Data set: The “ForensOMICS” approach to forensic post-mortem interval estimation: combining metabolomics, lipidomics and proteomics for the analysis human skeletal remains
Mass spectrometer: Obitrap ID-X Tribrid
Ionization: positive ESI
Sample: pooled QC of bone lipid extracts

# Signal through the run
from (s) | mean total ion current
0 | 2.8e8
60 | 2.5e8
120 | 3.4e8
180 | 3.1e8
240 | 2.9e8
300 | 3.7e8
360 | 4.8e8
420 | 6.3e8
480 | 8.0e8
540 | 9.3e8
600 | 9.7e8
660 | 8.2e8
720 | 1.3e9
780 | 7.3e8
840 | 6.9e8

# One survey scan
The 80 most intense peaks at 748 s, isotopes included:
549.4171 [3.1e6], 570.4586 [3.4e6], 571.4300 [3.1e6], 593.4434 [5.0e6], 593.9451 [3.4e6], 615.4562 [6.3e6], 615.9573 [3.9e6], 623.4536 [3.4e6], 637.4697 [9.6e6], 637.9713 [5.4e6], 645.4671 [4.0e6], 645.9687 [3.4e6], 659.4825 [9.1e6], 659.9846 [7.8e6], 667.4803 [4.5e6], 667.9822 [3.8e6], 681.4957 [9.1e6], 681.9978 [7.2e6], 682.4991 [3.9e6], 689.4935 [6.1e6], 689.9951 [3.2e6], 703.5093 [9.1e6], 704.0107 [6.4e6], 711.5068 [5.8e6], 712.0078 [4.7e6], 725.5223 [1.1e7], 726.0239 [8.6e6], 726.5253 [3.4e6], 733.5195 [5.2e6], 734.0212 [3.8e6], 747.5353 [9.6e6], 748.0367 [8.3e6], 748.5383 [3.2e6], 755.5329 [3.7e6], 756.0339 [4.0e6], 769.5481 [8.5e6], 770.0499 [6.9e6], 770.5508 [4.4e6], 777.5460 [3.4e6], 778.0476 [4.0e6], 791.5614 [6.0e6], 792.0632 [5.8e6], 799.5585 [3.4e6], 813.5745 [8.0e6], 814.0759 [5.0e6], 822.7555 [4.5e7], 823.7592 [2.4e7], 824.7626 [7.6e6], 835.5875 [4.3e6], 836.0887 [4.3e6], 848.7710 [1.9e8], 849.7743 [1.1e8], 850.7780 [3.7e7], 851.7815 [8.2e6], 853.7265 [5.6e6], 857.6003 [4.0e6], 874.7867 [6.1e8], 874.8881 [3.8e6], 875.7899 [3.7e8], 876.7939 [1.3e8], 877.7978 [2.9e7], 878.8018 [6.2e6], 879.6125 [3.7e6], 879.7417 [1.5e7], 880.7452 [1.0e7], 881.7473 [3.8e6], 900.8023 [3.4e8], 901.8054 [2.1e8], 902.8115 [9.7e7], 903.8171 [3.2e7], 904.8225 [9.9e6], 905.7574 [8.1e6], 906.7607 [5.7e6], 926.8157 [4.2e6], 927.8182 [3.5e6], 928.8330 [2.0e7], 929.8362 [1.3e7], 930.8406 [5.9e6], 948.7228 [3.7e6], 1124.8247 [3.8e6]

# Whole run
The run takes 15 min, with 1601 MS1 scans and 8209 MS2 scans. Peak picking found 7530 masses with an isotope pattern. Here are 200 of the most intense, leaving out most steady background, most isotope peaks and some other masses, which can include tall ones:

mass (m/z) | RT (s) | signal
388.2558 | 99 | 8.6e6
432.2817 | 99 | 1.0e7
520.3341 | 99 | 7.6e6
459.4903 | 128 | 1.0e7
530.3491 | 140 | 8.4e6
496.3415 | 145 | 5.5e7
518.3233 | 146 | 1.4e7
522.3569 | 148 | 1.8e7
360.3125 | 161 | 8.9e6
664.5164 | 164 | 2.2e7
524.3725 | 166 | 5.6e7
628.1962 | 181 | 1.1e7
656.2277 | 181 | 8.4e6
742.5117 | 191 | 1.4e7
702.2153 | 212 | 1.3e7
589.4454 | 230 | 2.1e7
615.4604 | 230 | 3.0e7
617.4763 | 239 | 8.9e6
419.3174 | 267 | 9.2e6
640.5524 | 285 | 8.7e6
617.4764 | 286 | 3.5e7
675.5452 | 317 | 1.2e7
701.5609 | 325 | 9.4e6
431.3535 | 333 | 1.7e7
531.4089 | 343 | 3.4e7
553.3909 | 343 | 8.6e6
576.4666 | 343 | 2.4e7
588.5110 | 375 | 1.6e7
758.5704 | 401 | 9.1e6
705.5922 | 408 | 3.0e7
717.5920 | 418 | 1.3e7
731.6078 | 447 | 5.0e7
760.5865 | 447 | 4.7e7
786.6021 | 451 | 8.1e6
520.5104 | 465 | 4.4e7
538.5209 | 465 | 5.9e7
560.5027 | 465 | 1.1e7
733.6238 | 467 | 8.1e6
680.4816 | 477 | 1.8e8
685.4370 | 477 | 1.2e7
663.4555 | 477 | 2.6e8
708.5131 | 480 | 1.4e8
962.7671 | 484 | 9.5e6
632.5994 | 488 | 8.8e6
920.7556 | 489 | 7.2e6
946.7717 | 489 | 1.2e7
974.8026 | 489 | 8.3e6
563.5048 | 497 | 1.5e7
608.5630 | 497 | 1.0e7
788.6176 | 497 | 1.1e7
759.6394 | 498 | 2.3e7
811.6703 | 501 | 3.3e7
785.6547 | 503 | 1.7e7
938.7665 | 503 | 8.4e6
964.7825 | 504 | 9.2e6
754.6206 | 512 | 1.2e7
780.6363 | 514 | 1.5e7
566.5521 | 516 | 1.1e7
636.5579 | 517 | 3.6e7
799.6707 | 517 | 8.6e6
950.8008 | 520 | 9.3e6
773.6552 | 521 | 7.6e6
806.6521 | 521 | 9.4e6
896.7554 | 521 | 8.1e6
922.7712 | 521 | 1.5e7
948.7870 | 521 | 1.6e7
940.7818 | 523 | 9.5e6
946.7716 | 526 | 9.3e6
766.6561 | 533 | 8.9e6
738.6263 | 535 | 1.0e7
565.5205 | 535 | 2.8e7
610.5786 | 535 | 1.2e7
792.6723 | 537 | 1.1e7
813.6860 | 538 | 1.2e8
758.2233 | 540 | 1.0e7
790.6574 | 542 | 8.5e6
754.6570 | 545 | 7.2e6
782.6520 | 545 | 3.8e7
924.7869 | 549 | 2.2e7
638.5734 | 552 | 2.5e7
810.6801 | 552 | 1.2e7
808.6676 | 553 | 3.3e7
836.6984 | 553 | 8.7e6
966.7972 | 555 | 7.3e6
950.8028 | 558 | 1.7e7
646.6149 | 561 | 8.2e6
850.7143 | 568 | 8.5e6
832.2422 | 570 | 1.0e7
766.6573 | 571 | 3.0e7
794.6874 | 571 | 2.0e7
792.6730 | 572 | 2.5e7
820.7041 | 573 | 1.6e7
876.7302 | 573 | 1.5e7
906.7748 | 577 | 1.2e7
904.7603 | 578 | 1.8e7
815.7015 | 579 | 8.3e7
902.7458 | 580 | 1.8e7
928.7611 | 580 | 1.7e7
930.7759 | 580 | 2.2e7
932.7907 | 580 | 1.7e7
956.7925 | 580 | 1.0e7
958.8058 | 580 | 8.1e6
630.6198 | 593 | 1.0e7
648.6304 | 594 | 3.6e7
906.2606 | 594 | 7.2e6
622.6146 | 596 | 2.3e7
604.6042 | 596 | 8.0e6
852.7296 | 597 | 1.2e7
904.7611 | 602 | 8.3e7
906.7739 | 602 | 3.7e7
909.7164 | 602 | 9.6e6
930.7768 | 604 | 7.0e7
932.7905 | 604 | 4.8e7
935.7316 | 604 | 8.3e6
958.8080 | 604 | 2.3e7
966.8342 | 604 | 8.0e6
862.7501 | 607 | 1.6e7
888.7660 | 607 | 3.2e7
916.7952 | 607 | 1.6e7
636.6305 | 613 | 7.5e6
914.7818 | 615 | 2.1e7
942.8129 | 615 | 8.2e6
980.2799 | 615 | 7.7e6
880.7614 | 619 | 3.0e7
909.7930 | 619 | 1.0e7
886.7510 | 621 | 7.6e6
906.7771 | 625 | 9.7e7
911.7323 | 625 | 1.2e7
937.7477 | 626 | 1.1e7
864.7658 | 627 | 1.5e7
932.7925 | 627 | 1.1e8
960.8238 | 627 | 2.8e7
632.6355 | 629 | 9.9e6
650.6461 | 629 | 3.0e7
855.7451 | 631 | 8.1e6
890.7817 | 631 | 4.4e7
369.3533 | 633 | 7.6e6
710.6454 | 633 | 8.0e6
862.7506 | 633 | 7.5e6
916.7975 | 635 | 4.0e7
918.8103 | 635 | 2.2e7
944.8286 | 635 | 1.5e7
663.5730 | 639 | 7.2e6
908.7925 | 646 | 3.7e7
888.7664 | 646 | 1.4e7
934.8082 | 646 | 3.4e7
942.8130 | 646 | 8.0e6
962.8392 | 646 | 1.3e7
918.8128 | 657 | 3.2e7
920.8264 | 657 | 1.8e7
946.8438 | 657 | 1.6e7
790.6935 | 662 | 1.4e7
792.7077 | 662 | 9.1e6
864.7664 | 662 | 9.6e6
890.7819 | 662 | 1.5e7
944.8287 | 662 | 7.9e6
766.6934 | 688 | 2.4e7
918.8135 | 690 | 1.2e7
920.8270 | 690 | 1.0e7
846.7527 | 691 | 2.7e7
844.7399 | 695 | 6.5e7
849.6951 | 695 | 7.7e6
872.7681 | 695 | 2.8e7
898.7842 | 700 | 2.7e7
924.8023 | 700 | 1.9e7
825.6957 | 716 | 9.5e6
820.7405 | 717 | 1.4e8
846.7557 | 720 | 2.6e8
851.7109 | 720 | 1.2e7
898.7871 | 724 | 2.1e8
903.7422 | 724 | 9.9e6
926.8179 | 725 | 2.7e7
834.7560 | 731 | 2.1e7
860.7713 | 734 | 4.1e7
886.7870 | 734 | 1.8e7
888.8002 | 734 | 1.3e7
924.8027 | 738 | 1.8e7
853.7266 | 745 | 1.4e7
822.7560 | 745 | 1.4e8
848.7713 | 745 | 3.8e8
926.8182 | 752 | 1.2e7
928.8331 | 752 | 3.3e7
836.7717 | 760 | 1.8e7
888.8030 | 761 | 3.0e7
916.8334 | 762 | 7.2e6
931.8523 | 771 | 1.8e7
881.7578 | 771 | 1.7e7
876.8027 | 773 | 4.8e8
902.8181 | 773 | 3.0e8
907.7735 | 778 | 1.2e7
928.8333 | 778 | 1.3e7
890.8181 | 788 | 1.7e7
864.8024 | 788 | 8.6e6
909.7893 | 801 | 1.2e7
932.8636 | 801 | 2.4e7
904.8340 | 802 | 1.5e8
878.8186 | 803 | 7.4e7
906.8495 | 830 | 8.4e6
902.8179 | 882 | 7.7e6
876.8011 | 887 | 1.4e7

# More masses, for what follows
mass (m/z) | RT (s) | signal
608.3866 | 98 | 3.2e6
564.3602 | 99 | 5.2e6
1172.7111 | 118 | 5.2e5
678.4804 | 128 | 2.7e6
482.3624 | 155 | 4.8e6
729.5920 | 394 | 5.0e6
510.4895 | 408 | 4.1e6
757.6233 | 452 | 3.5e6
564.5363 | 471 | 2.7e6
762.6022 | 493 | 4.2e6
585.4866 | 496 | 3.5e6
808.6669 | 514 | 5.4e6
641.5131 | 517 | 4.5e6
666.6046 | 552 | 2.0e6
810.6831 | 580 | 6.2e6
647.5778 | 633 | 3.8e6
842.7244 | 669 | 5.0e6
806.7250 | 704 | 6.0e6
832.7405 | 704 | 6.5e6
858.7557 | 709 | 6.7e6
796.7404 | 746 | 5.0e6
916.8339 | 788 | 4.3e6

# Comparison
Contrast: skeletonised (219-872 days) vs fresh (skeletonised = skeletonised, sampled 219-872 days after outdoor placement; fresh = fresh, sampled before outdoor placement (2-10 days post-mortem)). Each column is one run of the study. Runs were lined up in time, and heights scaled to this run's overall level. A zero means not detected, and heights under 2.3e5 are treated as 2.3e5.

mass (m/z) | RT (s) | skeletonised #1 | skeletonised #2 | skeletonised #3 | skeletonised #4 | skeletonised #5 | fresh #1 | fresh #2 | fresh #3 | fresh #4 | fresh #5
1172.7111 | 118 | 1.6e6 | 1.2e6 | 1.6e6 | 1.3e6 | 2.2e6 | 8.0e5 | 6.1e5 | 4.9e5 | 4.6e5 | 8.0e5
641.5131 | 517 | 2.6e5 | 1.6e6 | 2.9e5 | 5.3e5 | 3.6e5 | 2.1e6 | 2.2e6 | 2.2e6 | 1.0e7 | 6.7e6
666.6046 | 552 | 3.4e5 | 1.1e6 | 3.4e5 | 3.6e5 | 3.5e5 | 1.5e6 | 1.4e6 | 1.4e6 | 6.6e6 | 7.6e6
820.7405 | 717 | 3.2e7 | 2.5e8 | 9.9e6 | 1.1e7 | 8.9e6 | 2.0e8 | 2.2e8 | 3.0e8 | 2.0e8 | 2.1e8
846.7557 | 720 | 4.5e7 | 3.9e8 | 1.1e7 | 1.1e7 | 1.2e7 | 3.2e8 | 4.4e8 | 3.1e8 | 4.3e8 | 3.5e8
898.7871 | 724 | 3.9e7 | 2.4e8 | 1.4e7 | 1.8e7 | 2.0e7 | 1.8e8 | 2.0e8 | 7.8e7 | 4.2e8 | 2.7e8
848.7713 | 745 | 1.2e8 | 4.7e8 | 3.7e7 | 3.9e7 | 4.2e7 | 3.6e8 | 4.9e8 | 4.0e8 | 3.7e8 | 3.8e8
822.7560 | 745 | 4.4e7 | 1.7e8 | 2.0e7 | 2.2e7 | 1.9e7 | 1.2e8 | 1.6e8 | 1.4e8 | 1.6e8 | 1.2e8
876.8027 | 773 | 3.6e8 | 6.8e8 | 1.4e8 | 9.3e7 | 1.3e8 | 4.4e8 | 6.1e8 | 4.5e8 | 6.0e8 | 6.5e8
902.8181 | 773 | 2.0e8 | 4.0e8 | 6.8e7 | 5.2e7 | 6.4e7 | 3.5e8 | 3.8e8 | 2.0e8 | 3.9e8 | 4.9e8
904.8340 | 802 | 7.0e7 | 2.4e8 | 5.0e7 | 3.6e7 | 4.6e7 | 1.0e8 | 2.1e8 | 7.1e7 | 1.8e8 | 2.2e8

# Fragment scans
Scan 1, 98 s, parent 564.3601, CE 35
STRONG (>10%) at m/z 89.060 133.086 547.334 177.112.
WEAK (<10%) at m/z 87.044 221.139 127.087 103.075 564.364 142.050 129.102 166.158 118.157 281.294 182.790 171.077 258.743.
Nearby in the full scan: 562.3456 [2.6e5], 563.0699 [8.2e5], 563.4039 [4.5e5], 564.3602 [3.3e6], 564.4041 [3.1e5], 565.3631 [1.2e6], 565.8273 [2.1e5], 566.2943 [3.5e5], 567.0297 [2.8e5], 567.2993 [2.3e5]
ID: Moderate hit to dodecaethylene glycol, OCCOCCOCCOCCOCCOCCOCCOCCOCCOCCOCCOCCO; C24H50O13 as [M+NH4]+. The formula is firmer than the structure. (Organooxygen compounds).
Fragment ions:
87.044 C4H7O2+
89.060 C4H9O2+
221.139 C10H21O5+
547.334 C24H51O13+ (loss of NH3)
564.364 C24H54NO13+ (precursor)

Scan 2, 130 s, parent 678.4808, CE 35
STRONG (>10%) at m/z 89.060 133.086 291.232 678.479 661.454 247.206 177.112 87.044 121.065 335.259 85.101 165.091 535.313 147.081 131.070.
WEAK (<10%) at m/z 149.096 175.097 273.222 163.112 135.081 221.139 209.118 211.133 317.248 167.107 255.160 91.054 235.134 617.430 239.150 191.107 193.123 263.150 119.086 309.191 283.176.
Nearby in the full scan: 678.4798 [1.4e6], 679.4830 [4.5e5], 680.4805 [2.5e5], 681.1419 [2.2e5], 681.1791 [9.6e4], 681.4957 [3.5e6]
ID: [M+NH4]+ of C35H64O11; a weak lead is CCCCCCCCCc1ccc(OCCOCCOCCOCCOCCOCCOCCOCCOCCOCCO)cc1 or something close to it. (p = 0.52).
Fragment ions:
85.101 C6H13+
87.044 C4H7O2+
89.060 C4H9O2+
91.054 C7H7+
121.065 C8H9O+
131.070 C6H11O3+
135.081 C9H11O+
147.081 C10H11O+
149.096 C10H13O+
163.112 C11H15O+
165.091 C10H13O2+
167.107 C10H15O2+
175.097 C8H15O4+
191.107 C12H15O2+
209.118 C12H17O3+
211.133 C12H19O3+
221.139 C10H21O5+
235.134 C14H19O3+
247.206 C17H27O+
255.160 C14H23O4+
273.222 C19H29O+
291.232 C19H31O2+
317.248 C21H33O2+
335.259 C21H35O3+
535.313 C26H47O11+
661.454 C35H65O11+ (loss of NH3)
678.479 C35H68NO11+ (precursor)
Chance of each structure for C35H64O11 [M+NH4]+:
0.18 CCCCCCCCCc1ccc(OCCOCCOCCOCCOCCOCCOCCOCCOCCOCCO)cc1
0.14 CCCCCCC(C)(C)c1ccc(OCCOCCOCCOCCOCCOCCOCCOCCOCCOCCO)cc1
0.06 CC(C)CC(C)CC(C)c1ccc(OCCOCCOCCOCCOCCOCCOCCOCCOCCOCCO)cc1
0.62 something else

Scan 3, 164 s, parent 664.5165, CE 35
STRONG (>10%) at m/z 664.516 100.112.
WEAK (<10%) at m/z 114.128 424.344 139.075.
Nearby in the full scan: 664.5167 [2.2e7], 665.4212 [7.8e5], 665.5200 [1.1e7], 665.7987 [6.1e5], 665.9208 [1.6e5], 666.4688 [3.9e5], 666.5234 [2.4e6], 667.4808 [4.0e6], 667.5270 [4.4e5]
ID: [M+H]+ of C39H69NO7; a weak lead is CCCC1OC(=O)C(CC)C2CCC(O2)C(C)C(C(CC)C2CCC(CC(CCC)N(C)C)O2)OC(=O)C(CC)C2CCC(O2)C1C or something close to it. (p = 0.52). Likely class: Macrolides and analogues.
Fragment ions:
100.112 C6H14N+
114.128 C7H16N+
424.344 C25H46NO4+
664.516 C39H70NO7+ (precursor)
Chance of each structure for C39H69NO7 [M+H]+:
0.18 CCCC1OC(=O)C(CC)C2CCC(O2)C(C)C(C(CC)C2CCC(CC(CCC)N(C)C)O2)OC(=O)C(CC)C2CCC(O2)C1C
0.82 something else

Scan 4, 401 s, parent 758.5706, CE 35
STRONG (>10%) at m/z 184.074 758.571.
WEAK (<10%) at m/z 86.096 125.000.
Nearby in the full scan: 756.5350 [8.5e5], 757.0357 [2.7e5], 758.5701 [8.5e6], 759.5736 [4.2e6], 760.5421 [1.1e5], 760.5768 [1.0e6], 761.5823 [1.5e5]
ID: [M+H]+ of PC 34:2, C42H80NO8P. (p = 0.99).
Fragment ions:
86.096 C5H12N+
125.000 C2H6O4P+
184.074 C5H15NO4P+
758.571 C42H81NO8P+ (precursor)

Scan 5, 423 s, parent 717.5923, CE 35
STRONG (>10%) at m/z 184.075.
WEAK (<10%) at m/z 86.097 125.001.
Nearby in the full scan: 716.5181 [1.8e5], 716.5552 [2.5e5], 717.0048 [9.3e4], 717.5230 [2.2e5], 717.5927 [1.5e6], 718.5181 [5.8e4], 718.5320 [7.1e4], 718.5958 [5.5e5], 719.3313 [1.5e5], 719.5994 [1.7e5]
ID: Level 3: SM 35:1;O2 | C40H81N2O6P | [M+H]+. Only the total of carbons and double bonds is known.
Fragment ions:
86.097 C5H12N+
125.001 C2H6O4P+
184.075 C12H10NO+

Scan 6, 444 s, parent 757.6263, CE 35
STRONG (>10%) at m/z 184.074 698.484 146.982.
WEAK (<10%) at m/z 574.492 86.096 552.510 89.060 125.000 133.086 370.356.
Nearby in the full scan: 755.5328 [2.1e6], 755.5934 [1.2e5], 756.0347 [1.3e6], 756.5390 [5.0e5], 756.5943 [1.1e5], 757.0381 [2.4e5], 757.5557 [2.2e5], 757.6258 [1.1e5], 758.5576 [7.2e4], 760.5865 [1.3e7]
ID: [M+H]+ of SM 38:2;O2, C43H85N2O6P. (p = 0.96).
Fragment ions:
86.096 C5H12N+
125.000 C2H6O4P+
184.074 C5H15NO4P+

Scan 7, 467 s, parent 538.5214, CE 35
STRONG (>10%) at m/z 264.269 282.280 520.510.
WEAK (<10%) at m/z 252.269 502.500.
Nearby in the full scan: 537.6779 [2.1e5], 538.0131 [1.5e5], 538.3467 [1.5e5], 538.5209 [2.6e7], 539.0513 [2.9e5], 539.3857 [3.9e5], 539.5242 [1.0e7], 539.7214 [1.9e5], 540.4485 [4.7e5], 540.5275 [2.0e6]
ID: ceramide; Cer 18:1;O2/16:0; C34H67NO3; [M+H]+. Double-bond positions are not determined.
Fragment ions:
252.269 C17H34N+
264.269 C18H34N+
282.280 C18H36NO+
520.510 C34H66NO2+ (loss of H2O)

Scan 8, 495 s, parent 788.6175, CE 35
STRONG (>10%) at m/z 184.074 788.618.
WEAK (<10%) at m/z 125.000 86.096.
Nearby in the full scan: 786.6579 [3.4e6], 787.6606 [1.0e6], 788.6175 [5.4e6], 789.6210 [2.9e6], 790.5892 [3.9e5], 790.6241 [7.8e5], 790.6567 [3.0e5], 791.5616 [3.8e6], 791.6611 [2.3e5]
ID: [M+H]+ of PC 36:1, C44H86NO8P. (p = 0.95).
Fragment ions:
86.096 C5H12N+
125.000 C2H6O4P+
184.074 C5H15NO4P+
788.618 C44H87NO8P+ (precursor)

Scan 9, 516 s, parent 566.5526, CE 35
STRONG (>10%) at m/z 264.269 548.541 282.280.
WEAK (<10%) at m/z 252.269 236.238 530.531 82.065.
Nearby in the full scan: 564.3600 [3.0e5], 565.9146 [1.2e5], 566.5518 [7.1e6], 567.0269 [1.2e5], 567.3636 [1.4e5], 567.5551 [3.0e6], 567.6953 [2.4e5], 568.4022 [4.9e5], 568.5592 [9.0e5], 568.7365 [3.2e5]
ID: ceramide; Cer 18:1;O2/18:0; C36H71NO3; [M+H]+. Double-bond positions are not determined.
Fragment ions:
236.238 C16H30N+
252.269 C17H34N+
264.269 C18H34N+
282.280 C18H36NO+
530.531 C36H68NO+ (loss of 2 H2O)
548.541 C36H70NO2+ (loss of H2O)

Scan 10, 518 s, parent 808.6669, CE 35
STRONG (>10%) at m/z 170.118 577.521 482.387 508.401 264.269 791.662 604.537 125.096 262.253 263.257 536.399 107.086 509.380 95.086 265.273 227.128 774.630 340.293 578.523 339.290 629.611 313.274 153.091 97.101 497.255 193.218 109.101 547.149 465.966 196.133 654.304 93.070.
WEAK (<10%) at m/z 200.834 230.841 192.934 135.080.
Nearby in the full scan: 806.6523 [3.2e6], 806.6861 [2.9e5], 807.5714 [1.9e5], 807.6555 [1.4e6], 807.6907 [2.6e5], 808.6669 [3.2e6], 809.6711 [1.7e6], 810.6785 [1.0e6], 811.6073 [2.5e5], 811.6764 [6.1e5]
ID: Lipid: HexCer 42:3;O2 (C48H89NO8, [M+H]+). Only the total of carbons and double bonds is known.
Fragment ions:
93.070 C7H9+
95.086 C7H11+
97.101 C7H13+
107.086 C8H11+
109.101 C8H13+
125.096 C8H13O+
135.080 C9H11O+
153.091 C9H13O2+
170.118 C9H16NO2+
196.133 C11H18NO2+
227.128 C12H19O4+
262.253 C18H32N+
264.269 C18H34N+
313.274 C19H37O3+
339.290 C21H39O3+
508.401 C30H54NO5+
577.521 C37H69O4+
791.662 C48H89NO7+•

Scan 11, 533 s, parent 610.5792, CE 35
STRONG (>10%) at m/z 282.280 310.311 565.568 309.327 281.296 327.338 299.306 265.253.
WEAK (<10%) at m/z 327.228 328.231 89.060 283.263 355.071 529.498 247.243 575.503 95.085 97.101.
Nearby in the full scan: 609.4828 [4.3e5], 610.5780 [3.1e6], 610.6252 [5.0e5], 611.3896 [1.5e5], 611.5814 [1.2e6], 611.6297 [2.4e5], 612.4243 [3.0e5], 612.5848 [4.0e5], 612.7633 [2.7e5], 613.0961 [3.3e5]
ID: Probably Cer 38:1;O3, C38H75NO4, as [M+H]+. (p = 0.88).
Fragment ions:
247.243 C18H31+
265.253 C18H33O+
282.280 C18H36NO+
283.263 C18H35O2+
310.311 C20H40NO+
529.498 C36H65O2+

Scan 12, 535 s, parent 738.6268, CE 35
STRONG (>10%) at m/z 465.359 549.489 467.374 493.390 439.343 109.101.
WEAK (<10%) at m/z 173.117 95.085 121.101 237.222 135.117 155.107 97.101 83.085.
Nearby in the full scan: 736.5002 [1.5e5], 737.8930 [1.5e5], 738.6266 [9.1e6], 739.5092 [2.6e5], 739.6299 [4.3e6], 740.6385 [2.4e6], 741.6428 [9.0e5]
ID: [M+NH4]+ of C44H80O7; a weak lead is CCCCCC=CCC=CCCCCCCCC(=O)OCC(CO)COC(=O)CCCC(=O)OC(CCCCCCCC)CCCCCCCC or something close to it. (p = 0.52).
Fragment ions:
95.085 C7H11+
109.101 C8H13+
121.101 C9H13+
173.117 C9H17O3+
439.343 C26H47O5+
465.359 C28H49O5+
467.374 C28H51O5+
493.390 C30H53O5+
549.489 C35H65O4+

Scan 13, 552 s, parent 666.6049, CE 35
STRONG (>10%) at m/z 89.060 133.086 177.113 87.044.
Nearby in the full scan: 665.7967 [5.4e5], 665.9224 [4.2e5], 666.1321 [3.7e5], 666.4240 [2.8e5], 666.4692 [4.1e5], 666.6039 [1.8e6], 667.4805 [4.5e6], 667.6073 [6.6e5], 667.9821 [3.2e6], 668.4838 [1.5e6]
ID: Ion C41H80NO5+, likely [M+NH4]+ of C41H76O5; structure open. (p = 0.93). Likely class: Glycerolipids. This scan alone may not settle the call.
Fragment ions:
87.044 C4H7O2+

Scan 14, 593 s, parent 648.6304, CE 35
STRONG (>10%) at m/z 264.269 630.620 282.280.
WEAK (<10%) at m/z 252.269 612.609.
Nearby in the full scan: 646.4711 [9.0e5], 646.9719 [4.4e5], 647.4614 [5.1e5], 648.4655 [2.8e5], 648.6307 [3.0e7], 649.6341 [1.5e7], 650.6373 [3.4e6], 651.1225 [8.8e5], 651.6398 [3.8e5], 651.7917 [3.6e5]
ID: Lipid: Cer 18:1;O2/24:1 (C42H81NO3, [M+H]+).
Fragment ions:
252.269 C17H34N+
264.269 C18H34N+
282.280 C18H36NO+
612.609 C42H78NO+ (loss of 2 H2O)
630.620 C42H80NO2+ (loss of H2O)

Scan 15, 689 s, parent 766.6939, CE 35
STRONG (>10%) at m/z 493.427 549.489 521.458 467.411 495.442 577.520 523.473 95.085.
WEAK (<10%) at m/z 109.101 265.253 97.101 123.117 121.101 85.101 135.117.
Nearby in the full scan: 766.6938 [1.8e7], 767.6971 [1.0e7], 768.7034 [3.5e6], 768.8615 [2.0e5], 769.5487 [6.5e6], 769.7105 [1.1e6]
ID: triacylglycerol; TG 44:1; C47H88O6; [M+NH4]+.
Fragment ions:
95.085 C7H11+
109.101 C8H13+
265.253 C18H33O+
467.411 C29H55O4+
493.427 C31H57O4+
495.442 C31H59O4+
521.458 C33H61O4+
523.473 C33H63O4+
549.489 C35H65O4+
577.520 C37H69O4+

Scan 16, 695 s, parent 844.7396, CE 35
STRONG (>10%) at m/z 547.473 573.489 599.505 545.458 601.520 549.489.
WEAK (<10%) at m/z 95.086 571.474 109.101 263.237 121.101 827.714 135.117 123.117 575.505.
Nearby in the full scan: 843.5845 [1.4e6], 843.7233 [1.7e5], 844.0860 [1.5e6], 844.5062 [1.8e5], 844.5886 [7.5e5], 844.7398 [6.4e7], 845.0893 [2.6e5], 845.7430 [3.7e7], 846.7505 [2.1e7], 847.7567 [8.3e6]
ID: triacylglycerol; TG 50:4; C53H94O6; [M+NH4]+.
Fragment ions:
95.086 C7H11+
109.101 C8H13+
121.101 C9H13+
263.237 C18H31O+
545.458 C35H61O4+
547.473 C35H63O4+
549.489 C35H65O4+
571.474 C37H63O4+
573.489 C37H65O4+
599.505 C39H67O4+
601.520 C39H69O4+
827.714 C53H95O6+ (loss of NH3)

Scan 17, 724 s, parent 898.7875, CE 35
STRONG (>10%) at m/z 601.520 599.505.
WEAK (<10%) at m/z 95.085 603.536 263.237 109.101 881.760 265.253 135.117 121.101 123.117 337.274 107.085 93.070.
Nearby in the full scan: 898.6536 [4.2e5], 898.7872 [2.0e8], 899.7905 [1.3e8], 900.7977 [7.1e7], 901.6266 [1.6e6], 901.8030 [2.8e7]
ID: Lipid: TG 54:5 (C57H100O6, [M+NH4]+).
Fragment ions:
95.085 C7H11+
109.101 C8H13+
121.101 C9H13+
135.117 C10H15+
263.237 C18H31O+
265.253 C18H33O+
599.505 C39H67O4+
601.520 C39H69O4+
603.536 C39H71O4+
881.760 C57H101O6+ (loss of NH3)

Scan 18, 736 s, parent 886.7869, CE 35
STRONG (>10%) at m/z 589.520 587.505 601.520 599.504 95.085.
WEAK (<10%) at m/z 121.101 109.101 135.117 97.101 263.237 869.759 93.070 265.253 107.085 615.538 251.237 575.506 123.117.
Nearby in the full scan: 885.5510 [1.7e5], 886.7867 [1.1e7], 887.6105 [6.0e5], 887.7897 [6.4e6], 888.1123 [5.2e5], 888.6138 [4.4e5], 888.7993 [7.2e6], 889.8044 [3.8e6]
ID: triacylglycerol; TG 53:4; C56H100O6; [M+NH4]+.
Fragment ions:
93.070 C7H9+
95.085 C7H11+
97.101 C7H13+
109.101 C8H13+
121.101 C9H13+
135.117 C10H15+
263.237 C18H31O+
265.253 C18H33O+
587.505 C38H67O4+
589.520 C38H69O4+
599.504 C39H67O4+
601.520 C39H69O4+
869.759 C56H101O6+ (loss of NH3)

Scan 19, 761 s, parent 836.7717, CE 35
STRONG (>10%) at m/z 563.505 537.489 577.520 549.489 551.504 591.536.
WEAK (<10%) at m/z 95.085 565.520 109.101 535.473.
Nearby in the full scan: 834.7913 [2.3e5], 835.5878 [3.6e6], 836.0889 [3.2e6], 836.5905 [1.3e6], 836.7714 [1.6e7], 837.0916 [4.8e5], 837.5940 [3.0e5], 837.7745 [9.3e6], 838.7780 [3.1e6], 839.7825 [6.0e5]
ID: [M+NH4]+ of TG 49:1, C52H98O6 (rule-based lipid annotation).
Fragment ions:
95.085 C7H11+
109.101 C8H13+
537.489 C34H65O4+
549.489 C35H65O4+
551.504 C35H67O4+
563.505 C36H67O4+
565.520 C36H69O4+
577.520 C37H69O4+
591.536 C38H71O4+

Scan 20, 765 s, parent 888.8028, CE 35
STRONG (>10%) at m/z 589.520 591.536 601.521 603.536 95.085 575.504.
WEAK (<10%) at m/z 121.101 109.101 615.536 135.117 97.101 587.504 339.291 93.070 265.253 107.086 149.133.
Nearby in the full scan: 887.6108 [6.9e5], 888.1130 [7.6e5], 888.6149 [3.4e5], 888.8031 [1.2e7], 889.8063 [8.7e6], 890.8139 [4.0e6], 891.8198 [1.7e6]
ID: triacylglycerol; TG 53:3; C56H102O6; [M+NH4]+.
Fragment ions:
93.070 C7H9+
95.085 C7H11+
97.101 C7H13+
107.086 C8H11+
109.101 C8H13+
121.101 C9H13+
135.117 C10H15+
265.253 C18H33O+
339.291 C21H39O3+
575.504 C37H67O4+
587.504 C38H67O4+
589.520 C38H69O4+
591.536 C38H71O4+
601.521 C39H69O4+
603.536 C39H71O4+
615.536 C40H71O4+

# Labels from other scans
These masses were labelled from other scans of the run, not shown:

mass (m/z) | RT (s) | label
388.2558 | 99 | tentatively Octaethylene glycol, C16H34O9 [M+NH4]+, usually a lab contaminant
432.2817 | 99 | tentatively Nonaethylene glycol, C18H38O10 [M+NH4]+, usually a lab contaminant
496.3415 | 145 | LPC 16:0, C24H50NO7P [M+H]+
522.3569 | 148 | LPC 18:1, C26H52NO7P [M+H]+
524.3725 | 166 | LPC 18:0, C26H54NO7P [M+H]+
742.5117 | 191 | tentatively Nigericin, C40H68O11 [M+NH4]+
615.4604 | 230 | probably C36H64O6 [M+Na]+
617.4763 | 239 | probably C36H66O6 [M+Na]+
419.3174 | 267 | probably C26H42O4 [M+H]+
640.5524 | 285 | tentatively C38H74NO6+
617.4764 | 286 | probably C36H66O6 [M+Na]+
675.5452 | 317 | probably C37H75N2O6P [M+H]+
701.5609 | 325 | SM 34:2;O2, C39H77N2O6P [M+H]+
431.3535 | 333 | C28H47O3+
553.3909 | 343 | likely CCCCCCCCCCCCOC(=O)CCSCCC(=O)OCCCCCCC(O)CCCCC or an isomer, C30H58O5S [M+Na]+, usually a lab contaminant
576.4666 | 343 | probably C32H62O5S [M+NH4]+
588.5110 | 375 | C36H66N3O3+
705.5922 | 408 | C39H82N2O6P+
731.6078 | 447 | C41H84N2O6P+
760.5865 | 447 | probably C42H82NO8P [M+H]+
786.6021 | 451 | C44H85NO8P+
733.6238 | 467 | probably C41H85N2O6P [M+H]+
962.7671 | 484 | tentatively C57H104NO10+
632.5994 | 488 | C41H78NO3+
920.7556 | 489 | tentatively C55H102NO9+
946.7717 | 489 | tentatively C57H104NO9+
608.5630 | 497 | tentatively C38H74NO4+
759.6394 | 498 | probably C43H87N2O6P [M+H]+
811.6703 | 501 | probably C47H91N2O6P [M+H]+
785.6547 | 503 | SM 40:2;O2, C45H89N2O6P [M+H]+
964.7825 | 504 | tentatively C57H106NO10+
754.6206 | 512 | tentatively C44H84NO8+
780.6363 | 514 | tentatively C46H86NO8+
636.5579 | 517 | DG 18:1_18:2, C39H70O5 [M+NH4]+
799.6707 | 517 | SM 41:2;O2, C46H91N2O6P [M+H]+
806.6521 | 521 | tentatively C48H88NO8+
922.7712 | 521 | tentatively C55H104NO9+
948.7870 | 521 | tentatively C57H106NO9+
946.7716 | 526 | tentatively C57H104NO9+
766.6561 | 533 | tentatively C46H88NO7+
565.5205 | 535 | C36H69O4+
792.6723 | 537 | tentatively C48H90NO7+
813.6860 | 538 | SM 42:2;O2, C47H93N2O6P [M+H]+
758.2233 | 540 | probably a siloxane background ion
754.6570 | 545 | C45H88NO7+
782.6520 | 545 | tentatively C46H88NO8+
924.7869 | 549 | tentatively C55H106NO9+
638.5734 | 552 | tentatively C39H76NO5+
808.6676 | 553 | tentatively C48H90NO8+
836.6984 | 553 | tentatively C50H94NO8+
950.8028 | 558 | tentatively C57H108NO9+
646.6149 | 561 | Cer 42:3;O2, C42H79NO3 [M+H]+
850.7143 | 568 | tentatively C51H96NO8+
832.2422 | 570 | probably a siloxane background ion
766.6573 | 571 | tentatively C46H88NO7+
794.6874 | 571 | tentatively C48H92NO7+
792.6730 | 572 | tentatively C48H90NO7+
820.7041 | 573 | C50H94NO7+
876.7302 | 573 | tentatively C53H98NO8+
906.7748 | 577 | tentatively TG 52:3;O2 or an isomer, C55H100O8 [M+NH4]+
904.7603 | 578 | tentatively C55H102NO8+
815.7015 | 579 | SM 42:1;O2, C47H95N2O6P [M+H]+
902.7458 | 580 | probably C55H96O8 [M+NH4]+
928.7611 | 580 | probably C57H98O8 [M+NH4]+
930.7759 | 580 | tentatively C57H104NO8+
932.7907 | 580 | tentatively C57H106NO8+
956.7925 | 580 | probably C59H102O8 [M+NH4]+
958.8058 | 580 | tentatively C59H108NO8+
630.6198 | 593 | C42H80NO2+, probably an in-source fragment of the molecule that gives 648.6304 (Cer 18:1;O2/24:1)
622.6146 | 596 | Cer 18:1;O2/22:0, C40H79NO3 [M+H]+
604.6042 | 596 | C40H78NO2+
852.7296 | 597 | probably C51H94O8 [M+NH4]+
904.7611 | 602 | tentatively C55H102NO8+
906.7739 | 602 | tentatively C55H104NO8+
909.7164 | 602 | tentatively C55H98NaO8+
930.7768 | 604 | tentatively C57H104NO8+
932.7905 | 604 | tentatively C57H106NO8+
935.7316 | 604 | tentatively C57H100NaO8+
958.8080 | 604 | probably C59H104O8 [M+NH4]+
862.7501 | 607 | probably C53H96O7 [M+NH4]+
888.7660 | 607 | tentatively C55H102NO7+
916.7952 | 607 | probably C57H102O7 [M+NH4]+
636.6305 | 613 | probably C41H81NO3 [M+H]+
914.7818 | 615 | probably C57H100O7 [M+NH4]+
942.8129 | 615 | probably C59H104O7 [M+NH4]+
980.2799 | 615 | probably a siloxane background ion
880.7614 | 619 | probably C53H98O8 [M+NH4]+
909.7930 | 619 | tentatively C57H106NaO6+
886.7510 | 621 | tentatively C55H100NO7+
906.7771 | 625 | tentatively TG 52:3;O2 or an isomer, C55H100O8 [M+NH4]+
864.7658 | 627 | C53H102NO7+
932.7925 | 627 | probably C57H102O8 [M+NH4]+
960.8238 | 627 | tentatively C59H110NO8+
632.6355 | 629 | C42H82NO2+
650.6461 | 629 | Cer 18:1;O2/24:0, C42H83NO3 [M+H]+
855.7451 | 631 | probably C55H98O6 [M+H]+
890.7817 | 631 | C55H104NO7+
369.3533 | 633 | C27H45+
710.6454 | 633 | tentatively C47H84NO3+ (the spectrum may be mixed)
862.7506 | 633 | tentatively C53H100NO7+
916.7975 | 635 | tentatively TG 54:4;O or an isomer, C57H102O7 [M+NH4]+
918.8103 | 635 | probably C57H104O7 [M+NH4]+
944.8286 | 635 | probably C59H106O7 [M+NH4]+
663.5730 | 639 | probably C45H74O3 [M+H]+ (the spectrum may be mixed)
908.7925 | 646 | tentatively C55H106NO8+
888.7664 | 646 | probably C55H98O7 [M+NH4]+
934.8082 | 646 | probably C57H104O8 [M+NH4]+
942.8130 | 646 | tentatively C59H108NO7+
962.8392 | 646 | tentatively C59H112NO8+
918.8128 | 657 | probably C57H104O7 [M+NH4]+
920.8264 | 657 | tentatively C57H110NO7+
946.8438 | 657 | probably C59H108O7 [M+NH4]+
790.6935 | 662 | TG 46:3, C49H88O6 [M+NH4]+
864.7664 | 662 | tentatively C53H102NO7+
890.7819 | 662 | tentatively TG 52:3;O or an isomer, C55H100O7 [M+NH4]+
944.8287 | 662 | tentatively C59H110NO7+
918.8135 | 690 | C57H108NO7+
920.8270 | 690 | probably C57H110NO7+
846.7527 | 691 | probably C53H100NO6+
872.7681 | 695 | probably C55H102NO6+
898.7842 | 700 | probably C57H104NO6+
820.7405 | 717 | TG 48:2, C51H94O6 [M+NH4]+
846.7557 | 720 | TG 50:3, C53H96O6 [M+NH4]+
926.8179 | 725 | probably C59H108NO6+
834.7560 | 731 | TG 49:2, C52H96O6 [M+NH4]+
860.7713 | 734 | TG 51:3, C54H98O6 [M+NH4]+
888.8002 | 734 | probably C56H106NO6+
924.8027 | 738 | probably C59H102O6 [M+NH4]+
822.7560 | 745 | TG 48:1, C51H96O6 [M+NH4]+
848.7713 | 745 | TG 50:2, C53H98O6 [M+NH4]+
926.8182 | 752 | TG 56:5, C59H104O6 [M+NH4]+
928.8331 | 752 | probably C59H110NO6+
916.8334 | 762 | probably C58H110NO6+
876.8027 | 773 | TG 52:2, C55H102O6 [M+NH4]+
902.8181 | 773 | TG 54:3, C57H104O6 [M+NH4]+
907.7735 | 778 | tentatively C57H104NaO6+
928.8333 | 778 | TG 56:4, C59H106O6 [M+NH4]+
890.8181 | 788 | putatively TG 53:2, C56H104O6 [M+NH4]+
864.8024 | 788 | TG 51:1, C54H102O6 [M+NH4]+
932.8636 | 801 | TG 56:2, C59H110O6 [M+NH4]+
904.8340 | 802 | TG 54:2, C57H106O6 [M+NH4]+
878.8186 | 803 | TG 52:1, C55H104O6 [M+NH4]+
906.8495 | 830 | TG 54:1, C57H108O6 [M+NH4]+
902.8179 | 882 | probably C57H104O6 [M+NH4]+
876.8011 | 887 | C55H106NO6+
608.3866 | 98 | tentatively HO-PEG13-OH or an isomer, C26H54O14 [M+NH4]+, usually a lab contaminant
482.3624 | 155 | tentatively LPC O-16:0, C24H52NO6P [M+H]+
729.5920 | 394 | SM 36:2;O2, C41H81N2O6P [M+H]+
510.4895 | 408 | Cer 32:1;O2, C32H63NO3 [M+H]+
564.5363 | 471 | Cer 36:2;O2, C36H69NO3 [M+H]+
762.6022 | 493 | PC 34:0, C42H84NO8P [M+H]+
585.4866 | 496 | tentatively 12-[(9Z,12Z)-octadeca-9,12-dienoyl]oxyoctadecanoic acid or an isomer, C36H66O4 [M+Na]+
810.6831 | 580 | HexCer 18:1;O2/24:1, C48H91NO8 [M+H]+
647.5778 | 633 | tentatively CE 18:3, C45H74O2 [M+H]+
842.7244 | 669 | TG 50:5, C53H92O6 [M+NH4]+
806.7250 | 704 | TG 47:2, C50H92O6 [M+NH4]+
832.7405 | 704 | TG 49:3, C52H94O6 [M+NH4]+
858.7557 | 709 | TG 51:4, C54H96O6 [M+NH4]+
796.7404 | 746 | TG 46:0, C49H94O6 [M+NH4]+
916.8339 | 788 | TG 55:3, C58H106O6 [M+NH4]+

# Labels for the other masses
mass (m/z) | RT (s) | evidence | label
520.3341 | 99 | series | probably an ethoxylated polymer, one of a series 44.026 Da apart in neutral mass
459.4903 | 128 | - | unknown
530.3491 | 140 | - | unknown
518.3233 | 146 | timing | probably [M+Na]+ of the molecule that gives 496.3415 (LPC 16:0)
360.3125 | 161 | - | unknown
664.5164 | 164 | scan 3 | tentatively CCCC1OC(=O)C(CC)C2CCC(O2)C(C)C(C(CC)C2CCC(CC(CCC)N(C)C)O2)OC(=O)C(CC)C2CCC(O2)C1C or an isomer, C39H69NO7 [M+H]+
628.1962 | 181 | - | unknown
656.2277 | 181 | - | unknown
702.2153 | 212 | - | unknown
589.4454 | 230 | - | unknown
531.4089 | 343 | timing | probably [M+H]+ of the molecule that gives 553.3909 (likely CCCCCCCCCCCCOC(=O)CCSCCC(=O)OCCCCCCC(O)CCCCC or an isomer), usually a lab contaminant
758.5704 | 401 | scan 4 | PC 34:2, C42H80NO8P [M+H]+
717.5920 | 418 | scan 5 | SM 35:1;O2, C40H81N2O6P [M+H]+
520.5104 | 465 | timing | probably [M+H-H2O]+ of the molecule that gives 538.5209 (Cer 18:1;O2/16:0)
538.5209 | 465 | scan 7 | Cer 18:1;O2/16:0, C34H67NO3 [M+H]+
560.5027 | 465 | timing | probably [M+Na]+ of the molecule that gives 538.5209 (Cer 18:1;O2/16:0)
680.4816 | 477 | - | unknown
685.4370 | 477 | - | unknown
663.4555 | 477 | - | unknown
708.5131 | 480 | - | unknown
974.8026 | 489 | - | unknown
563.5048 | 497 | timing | probably [M+H]+ of the molecule that gives 585.4866 (C36H66O4)
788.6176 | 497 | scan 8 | PC 36:1, C44H86NO8P [M+H]+
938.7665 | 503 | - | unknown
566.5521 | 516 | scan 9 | Cer 18:1;O2/18:0, C36H71NO3 [M+H]+
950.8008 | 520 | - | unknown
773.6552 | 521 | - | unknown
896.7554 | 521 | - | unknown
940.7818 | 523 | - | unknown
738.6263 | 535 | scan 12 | tentatively CCCCCC=CCC=CCCCCCCCC(=O)OCC(CO)COC(=O)CCCC(=O)OC(CCCCCCCC)CCCCCCCC or an isomer, C44H80O7 [M+NH4]+
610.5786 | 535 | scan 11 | likely Cer 38:1;O3, C38H75NO4 [M+H]+
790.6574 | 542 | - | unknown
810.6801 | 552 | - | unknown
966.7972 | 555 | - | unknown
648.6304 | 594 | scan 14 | Cer 18:1;O2/24:1, C42H81NO3 [M+H]+
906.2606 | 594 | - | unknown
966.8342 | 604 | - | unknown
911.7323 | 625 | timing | probably [M+Na]+ of the molecule that gives 906.7771 (tentatively TG 52:3;O2 or an isomer)
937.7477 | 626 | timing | probably [M+Na]+ of the molecule that gives 932.7925 (C57H102O8)
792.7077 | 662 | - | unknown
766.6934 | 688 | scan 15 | TG 44:1, C47H88O6 [M+NH4]+
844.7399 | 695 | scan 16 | TG 50:4, C53H94O6 [M+NH4]+
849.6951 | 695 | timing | probably [M+Na]+ of the molecule that gives 844.7399 (TG 50:4)
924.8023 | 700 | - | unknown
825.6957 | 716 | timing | probably [M+Na]+ of the molecule that gives 820.7405 (TG 48:2)
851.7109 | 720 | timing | probably [M+Na]+ of the molecule that gives 846.7557 (TG 50:3)
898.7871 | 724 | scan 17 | TG 54:5, C57H100O6 [M+NH4]+
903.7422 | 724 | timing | probably [M+Na]+ of the molecule that gives 898.7871 (TG 54:5)
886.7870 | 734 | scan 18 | TG 53:4, C56H100O6 [M+NH4]+
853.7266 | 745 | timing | probably [M+Na]+ of the molecule that gives 848.7713 (TG 50:2)
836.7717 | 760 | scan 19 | TG 49:1, C52H98O6 [M+NH4]+
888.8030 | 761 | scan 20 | TG 53:3, C56H102O6 [M+NH4]+
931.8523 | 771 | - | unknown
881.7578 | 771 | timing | probably [M+Na]+ of the molecule that gives 876.8027 (TG 52:2)
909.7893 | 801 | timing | probably [M+Na]+ of the molecule that gives 904.8340 (TG 54:2)
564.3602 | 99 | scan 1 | tentatively dodecaethylene glycol or an isomer, C24H50O13 [M+NH4]+, usually a lab contaminant
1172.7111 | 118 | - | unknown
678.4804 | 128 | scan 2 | tentatively CCCCCCCCCc1ccc(OCCOCCOCCOCCOCCOCCOCCOCCOCCOCCO)cc1 or an isomer, C35H64O11 [M+NH4]+, usually a lab contaminant
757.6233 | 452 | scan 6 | SM 38:2;O2, C43H85N2O6P [M+H]+
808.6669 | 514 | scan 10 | HexCer 42:3;O2, C48H89NO8 [M+H]+
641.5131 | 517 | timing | probably [M+Na]+ of the molecule that gives 636.5579 (DG 18:1_18:2)
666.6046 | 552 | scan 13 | probably C41H76O5 [M+NH4]+

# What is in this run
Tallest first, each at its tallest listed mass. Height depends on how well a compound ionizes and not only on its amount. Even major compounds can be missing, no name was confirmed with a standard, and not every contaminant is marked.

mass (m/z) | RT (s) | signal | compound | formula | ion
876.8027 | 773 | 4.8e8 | TG 52:2 | C55H102O6 | [M+NH4]+
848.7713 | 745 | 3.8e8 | TG 50:2 | C53H98O6 | [M+NH4]+
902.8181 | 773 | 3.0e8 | TG 54:3 | C57H104O6 | [M+NH4]+
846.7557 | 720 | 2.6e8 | TG 50:3 | C53H96O6 | [M+NH4]+
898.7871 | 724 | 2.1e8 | TG 54:5 | C57H100O6 | [M+NH4]+
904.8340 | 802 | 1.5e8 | TG 54:2 | C57H106O6 | [M+NH4]+
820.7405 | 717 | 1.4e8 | TG 48:2 | C51H94O6 | [M+NH4]+
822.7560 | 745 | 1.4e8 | TG 48:1 | C51H96O6 | [M+NH4]+
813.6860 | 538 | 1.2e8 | SM 42:2;O2 | C47H93N2O6P | [M+H]+
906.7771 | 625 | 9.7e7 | tentatively TG 52:3;O2 or an isomer | C55H100O8 | [M+NH4]+
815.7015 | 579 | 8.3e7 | SM 42:1;O2 | C47H95N2O6P | [M+H]+
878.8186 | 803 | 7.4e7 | TG 52:1 | C55H104O6 | [M+NH4]+
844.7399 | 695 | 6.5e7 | TG 50:4 | C53H94O6 | [M+NH4]+
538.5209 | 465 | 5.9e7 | Cer 18:1;O2/16:0 | C34H67NO3 | [M+H]+
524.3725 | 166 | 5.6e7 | LPC 18:0 | C26H54NO7P | [M+H]+
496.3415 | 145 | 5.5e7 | LPC 16:0 | C24H50NO7P | [M+H]+
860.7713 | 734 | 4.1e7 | TG 51:3 | C54H98O6 | [M+NH4]+
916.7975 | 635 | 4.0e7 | tentatively TG 54:4;O or an isomer | C57H102O7 | [M+NH4]+
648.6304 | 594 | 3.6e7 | Cer 18:1;O2/24:1 | C42H81NO3 | [M+H]+
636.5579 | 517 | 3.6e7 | DG 18:1_18:2 | C39H70O5 | [M+NH4]+
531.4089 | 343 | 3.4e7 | likely CCCCCCCCCCCCOC(=O)CCSCCC(=O)OCCCCCCC(O)CCCCC or an isomer, usually a lab contaminant | C30H58O5S | probably [M+H]+
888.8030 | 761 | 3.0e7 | TG 53:3 | C56H102O6 | [M+NH4]+
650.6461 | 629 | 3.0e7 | Cer 18:1;O2/24:0 | C42H83NO3 | [M+H]+
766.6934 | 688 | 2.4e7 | TG 44:1 | C47H88O6 | [M+NH4]+
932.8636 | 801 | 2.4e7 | TG 56:2 | C59H110O6 | [M+NH4]+
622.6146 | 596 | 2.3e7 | Cer 18:1;O2/22:0 | C40H79NO3 | [M+H]+
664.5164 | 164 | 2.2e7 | tentatively CCCC1OC(=O)C(CC)C2CCC(O2)C(C)C(C(CC)C2CCC(CC(CCC)N(C)C)O2)OC(=O)C(CC)C2CCC(O2)C1C or an isomer | C39H69NO7 | [M+H]+
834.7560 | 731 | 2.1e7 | TG 49:2 | C52H96O6 | [M+NH4]+
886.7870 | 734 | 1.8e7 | TG 53:4 | C56H100O6 | [M+NH4]+
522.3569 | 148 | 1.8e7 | LPC 18:1 | C26H52NO7P | [M+H]+
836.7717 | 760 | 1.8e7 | TG 49:1 | C52H98O6 | [M+NH4]+
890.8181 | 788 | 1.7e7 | putatively TG 53:2 | C56H104O6 | [M+NH4]+
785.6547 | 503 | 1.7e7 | SM 40:2;O2 | C45H89N2O6P | [M+H]+
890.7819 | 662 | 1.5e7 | tentatively TG 52:3;O or an isomer | C55H100O7 | [M+NH4]+
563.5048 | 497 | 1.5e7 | tentatively 12-[(9Z,12Z)-octadeca-9,12-dienoyl]oxyoctadecanoic acid or an isomer | C36H66O4 | probably [M+H]+
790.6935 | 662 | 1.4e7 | TG 46:3 | C49H88O6 | [M+NH4]+
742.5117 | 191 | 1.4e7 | tentatively Nigericin | C40H68O11 | [M+NH4]+
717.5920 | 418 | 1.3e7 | SM 35:1;O2 | C40H81N2O6P | [M+H]+
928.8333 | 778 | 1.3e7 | TG 56:4 | C59H106O6 | [M+NH4]+
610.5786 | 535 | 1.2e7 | likely Cer 38:1;O3 | C38H75NO4 | [M+H]+
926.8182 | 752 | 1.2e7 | TG 56:5 | C59H104O6 | [M+NH4]+
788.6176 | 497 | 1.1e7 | PC 36:1 | C44H86NO8P | [M+H]+
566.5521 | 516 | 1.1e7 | Cer 18:1;O2/18:0 | C36H71NO3 | [M+H]+
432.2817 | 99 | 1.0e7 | tentatively Nonaethylene glycol, usually a lab contaminant | C18H38O10 | [M+NH4]+
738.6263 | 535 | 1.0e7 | tentatively CCCCCC=CCC=CCCCCCCCC(=O)OCC(CO)COC(=O)CCCC(=O)OC(CCCCCCCC)CCCCCCCC or an isomer | C44H80O7 | [M+NH4]+
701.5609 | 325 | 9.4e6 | SM 34:2;O2 | C39H77N2O6P | [M+H]+
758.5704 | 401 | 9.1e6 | PC 34:2 | C42H80NO8P | [M+H]+
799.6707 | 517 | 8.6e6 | SM 41:2;O2 | C46H91N2O6P | [M+H]+
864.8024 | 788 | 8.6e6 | TG 51:1 | C54H102O6 | [M+NH4]+
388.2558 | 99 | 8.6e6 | tentatively Octaethylene glycol, usually a lab contaminant | C16H34O9 | [M+NH4]+
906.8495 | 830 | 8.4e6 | TG 54:1 | C57H108O6 | [M+NH4]+
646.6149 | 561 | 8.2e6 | Cer 42:3;O2 | C42H79NO3 | [M+H]+
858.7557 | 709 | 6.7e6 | TG 51:4 | C54H96O6 | [M+NH4]+
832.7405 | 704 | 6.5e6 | TG 49:3 | C52H94O6 | [M+NH4]+
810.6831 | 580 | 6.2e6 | HexCer 18:1;O2/24:1 | C48H91NO8 | [M+H]+
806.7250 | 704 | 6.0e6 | TG 47:2 | C50H92O6 | [M+NH4]+
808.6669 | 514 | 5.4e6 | HexCer 42:3;O2 | C48H89NO8 | [M+H]+
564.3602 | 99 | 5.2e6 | tentatively dodecaethylene glycol or an isomer, usually a lab contaminant | C24H50O13 | [M+NH4]+
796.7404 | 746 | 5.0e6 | TG 46:0 | C49H94O6 | [M+NH4]+
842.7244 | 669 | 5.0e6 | TG 50:5 | C53H92O6 | [M+NH4]+
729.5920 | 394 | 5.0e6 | SM 36:2;O2 | C41H81N2O6P | [M+H]+
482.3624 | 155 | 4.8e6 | tentatively LPC O-16:0 | C24H52NO6P | [M+H]+
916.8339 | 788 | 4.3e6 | TG 55:3 | C58H106O6 | [M+NH4]+
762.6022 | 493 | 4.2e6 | PC 34:0 | C42H84NO8P | [M+H]+
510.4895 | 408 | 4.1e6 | Cer 32:1;O2 | C32H63NO3 | [M+H]+
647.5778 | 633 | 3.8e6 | tentatively CE 18:3 | C45H74O2 | [M+H]+
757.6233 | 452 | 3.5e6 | SM 38:2;O2 | C43H85N2O6P | [M+H]+
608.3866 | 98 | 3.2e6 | tentatively HO-PEG13-OH or an isomer, usually a lab contaminant | C26H54O14 | [M+NH4]+
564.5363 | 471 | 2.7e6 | Cer 36:2;O2 | C36H69NO3 | [M+H]+
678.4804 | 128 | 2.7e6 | tentatively CCCCCCCCCc1ccc(OCCOCCOCCOCCOCCOCCOCCOCCOCCOCCO)cc1 or an isomer, usually a lab contaminant | C35H64O11 | [M+NH4]+

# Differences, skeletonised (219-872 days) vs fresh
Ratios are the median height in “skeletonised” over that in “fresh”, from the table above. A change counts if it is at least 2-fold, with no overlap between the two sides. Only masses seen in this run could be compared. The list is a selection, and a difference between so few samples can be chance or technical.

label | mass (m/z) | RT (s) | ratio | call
unknown | 1172.7111 | 118 | 2.6 | more in skeletonised
TG 54:2, C57H106O6 [M+NH4]+ | 904.8340 | 802 | 0.28 | not clearly different
probably C41H76O5 [M+NH4]+ | 666.6046 | 552 | 0.23 | less in skeletonised
TG 52:2, C55H102O6 [M+NH4]+ | 876.8027 | 773 | 0.23 | not clearly different
TG 54:3, C57H104O6 [M+NH4]+ | 902.8181 | 773 | 0.18 | not clearly different
probably [M+Na]+ of the molecule that gives 636.5579 (DG 18:1_18:2) | 641.5131 | 517 | 0.16 | less in skeletonised
TG 48:1, C51H96O6 [M+NH4]+ | 822.7560 | 745 | 0.16 | not clearly different
TG 50:2, C53H98O6 [M+NH4]+ | 848.7713 | 745 | 0.11 | not clearly different
TG 54:5, C57H100O6 [M+NH4]+ | 898.7871 | 724 | 0.1 | not clearly different
TG 48:2, C51H94O6 [M+NH4]+ | 820.7405 | 717 | 0.052 | not clearly different
TG 50:3, C53H96O6 [M+NH4]+ | 846.7557 | 720 | 0.034 | not clearly different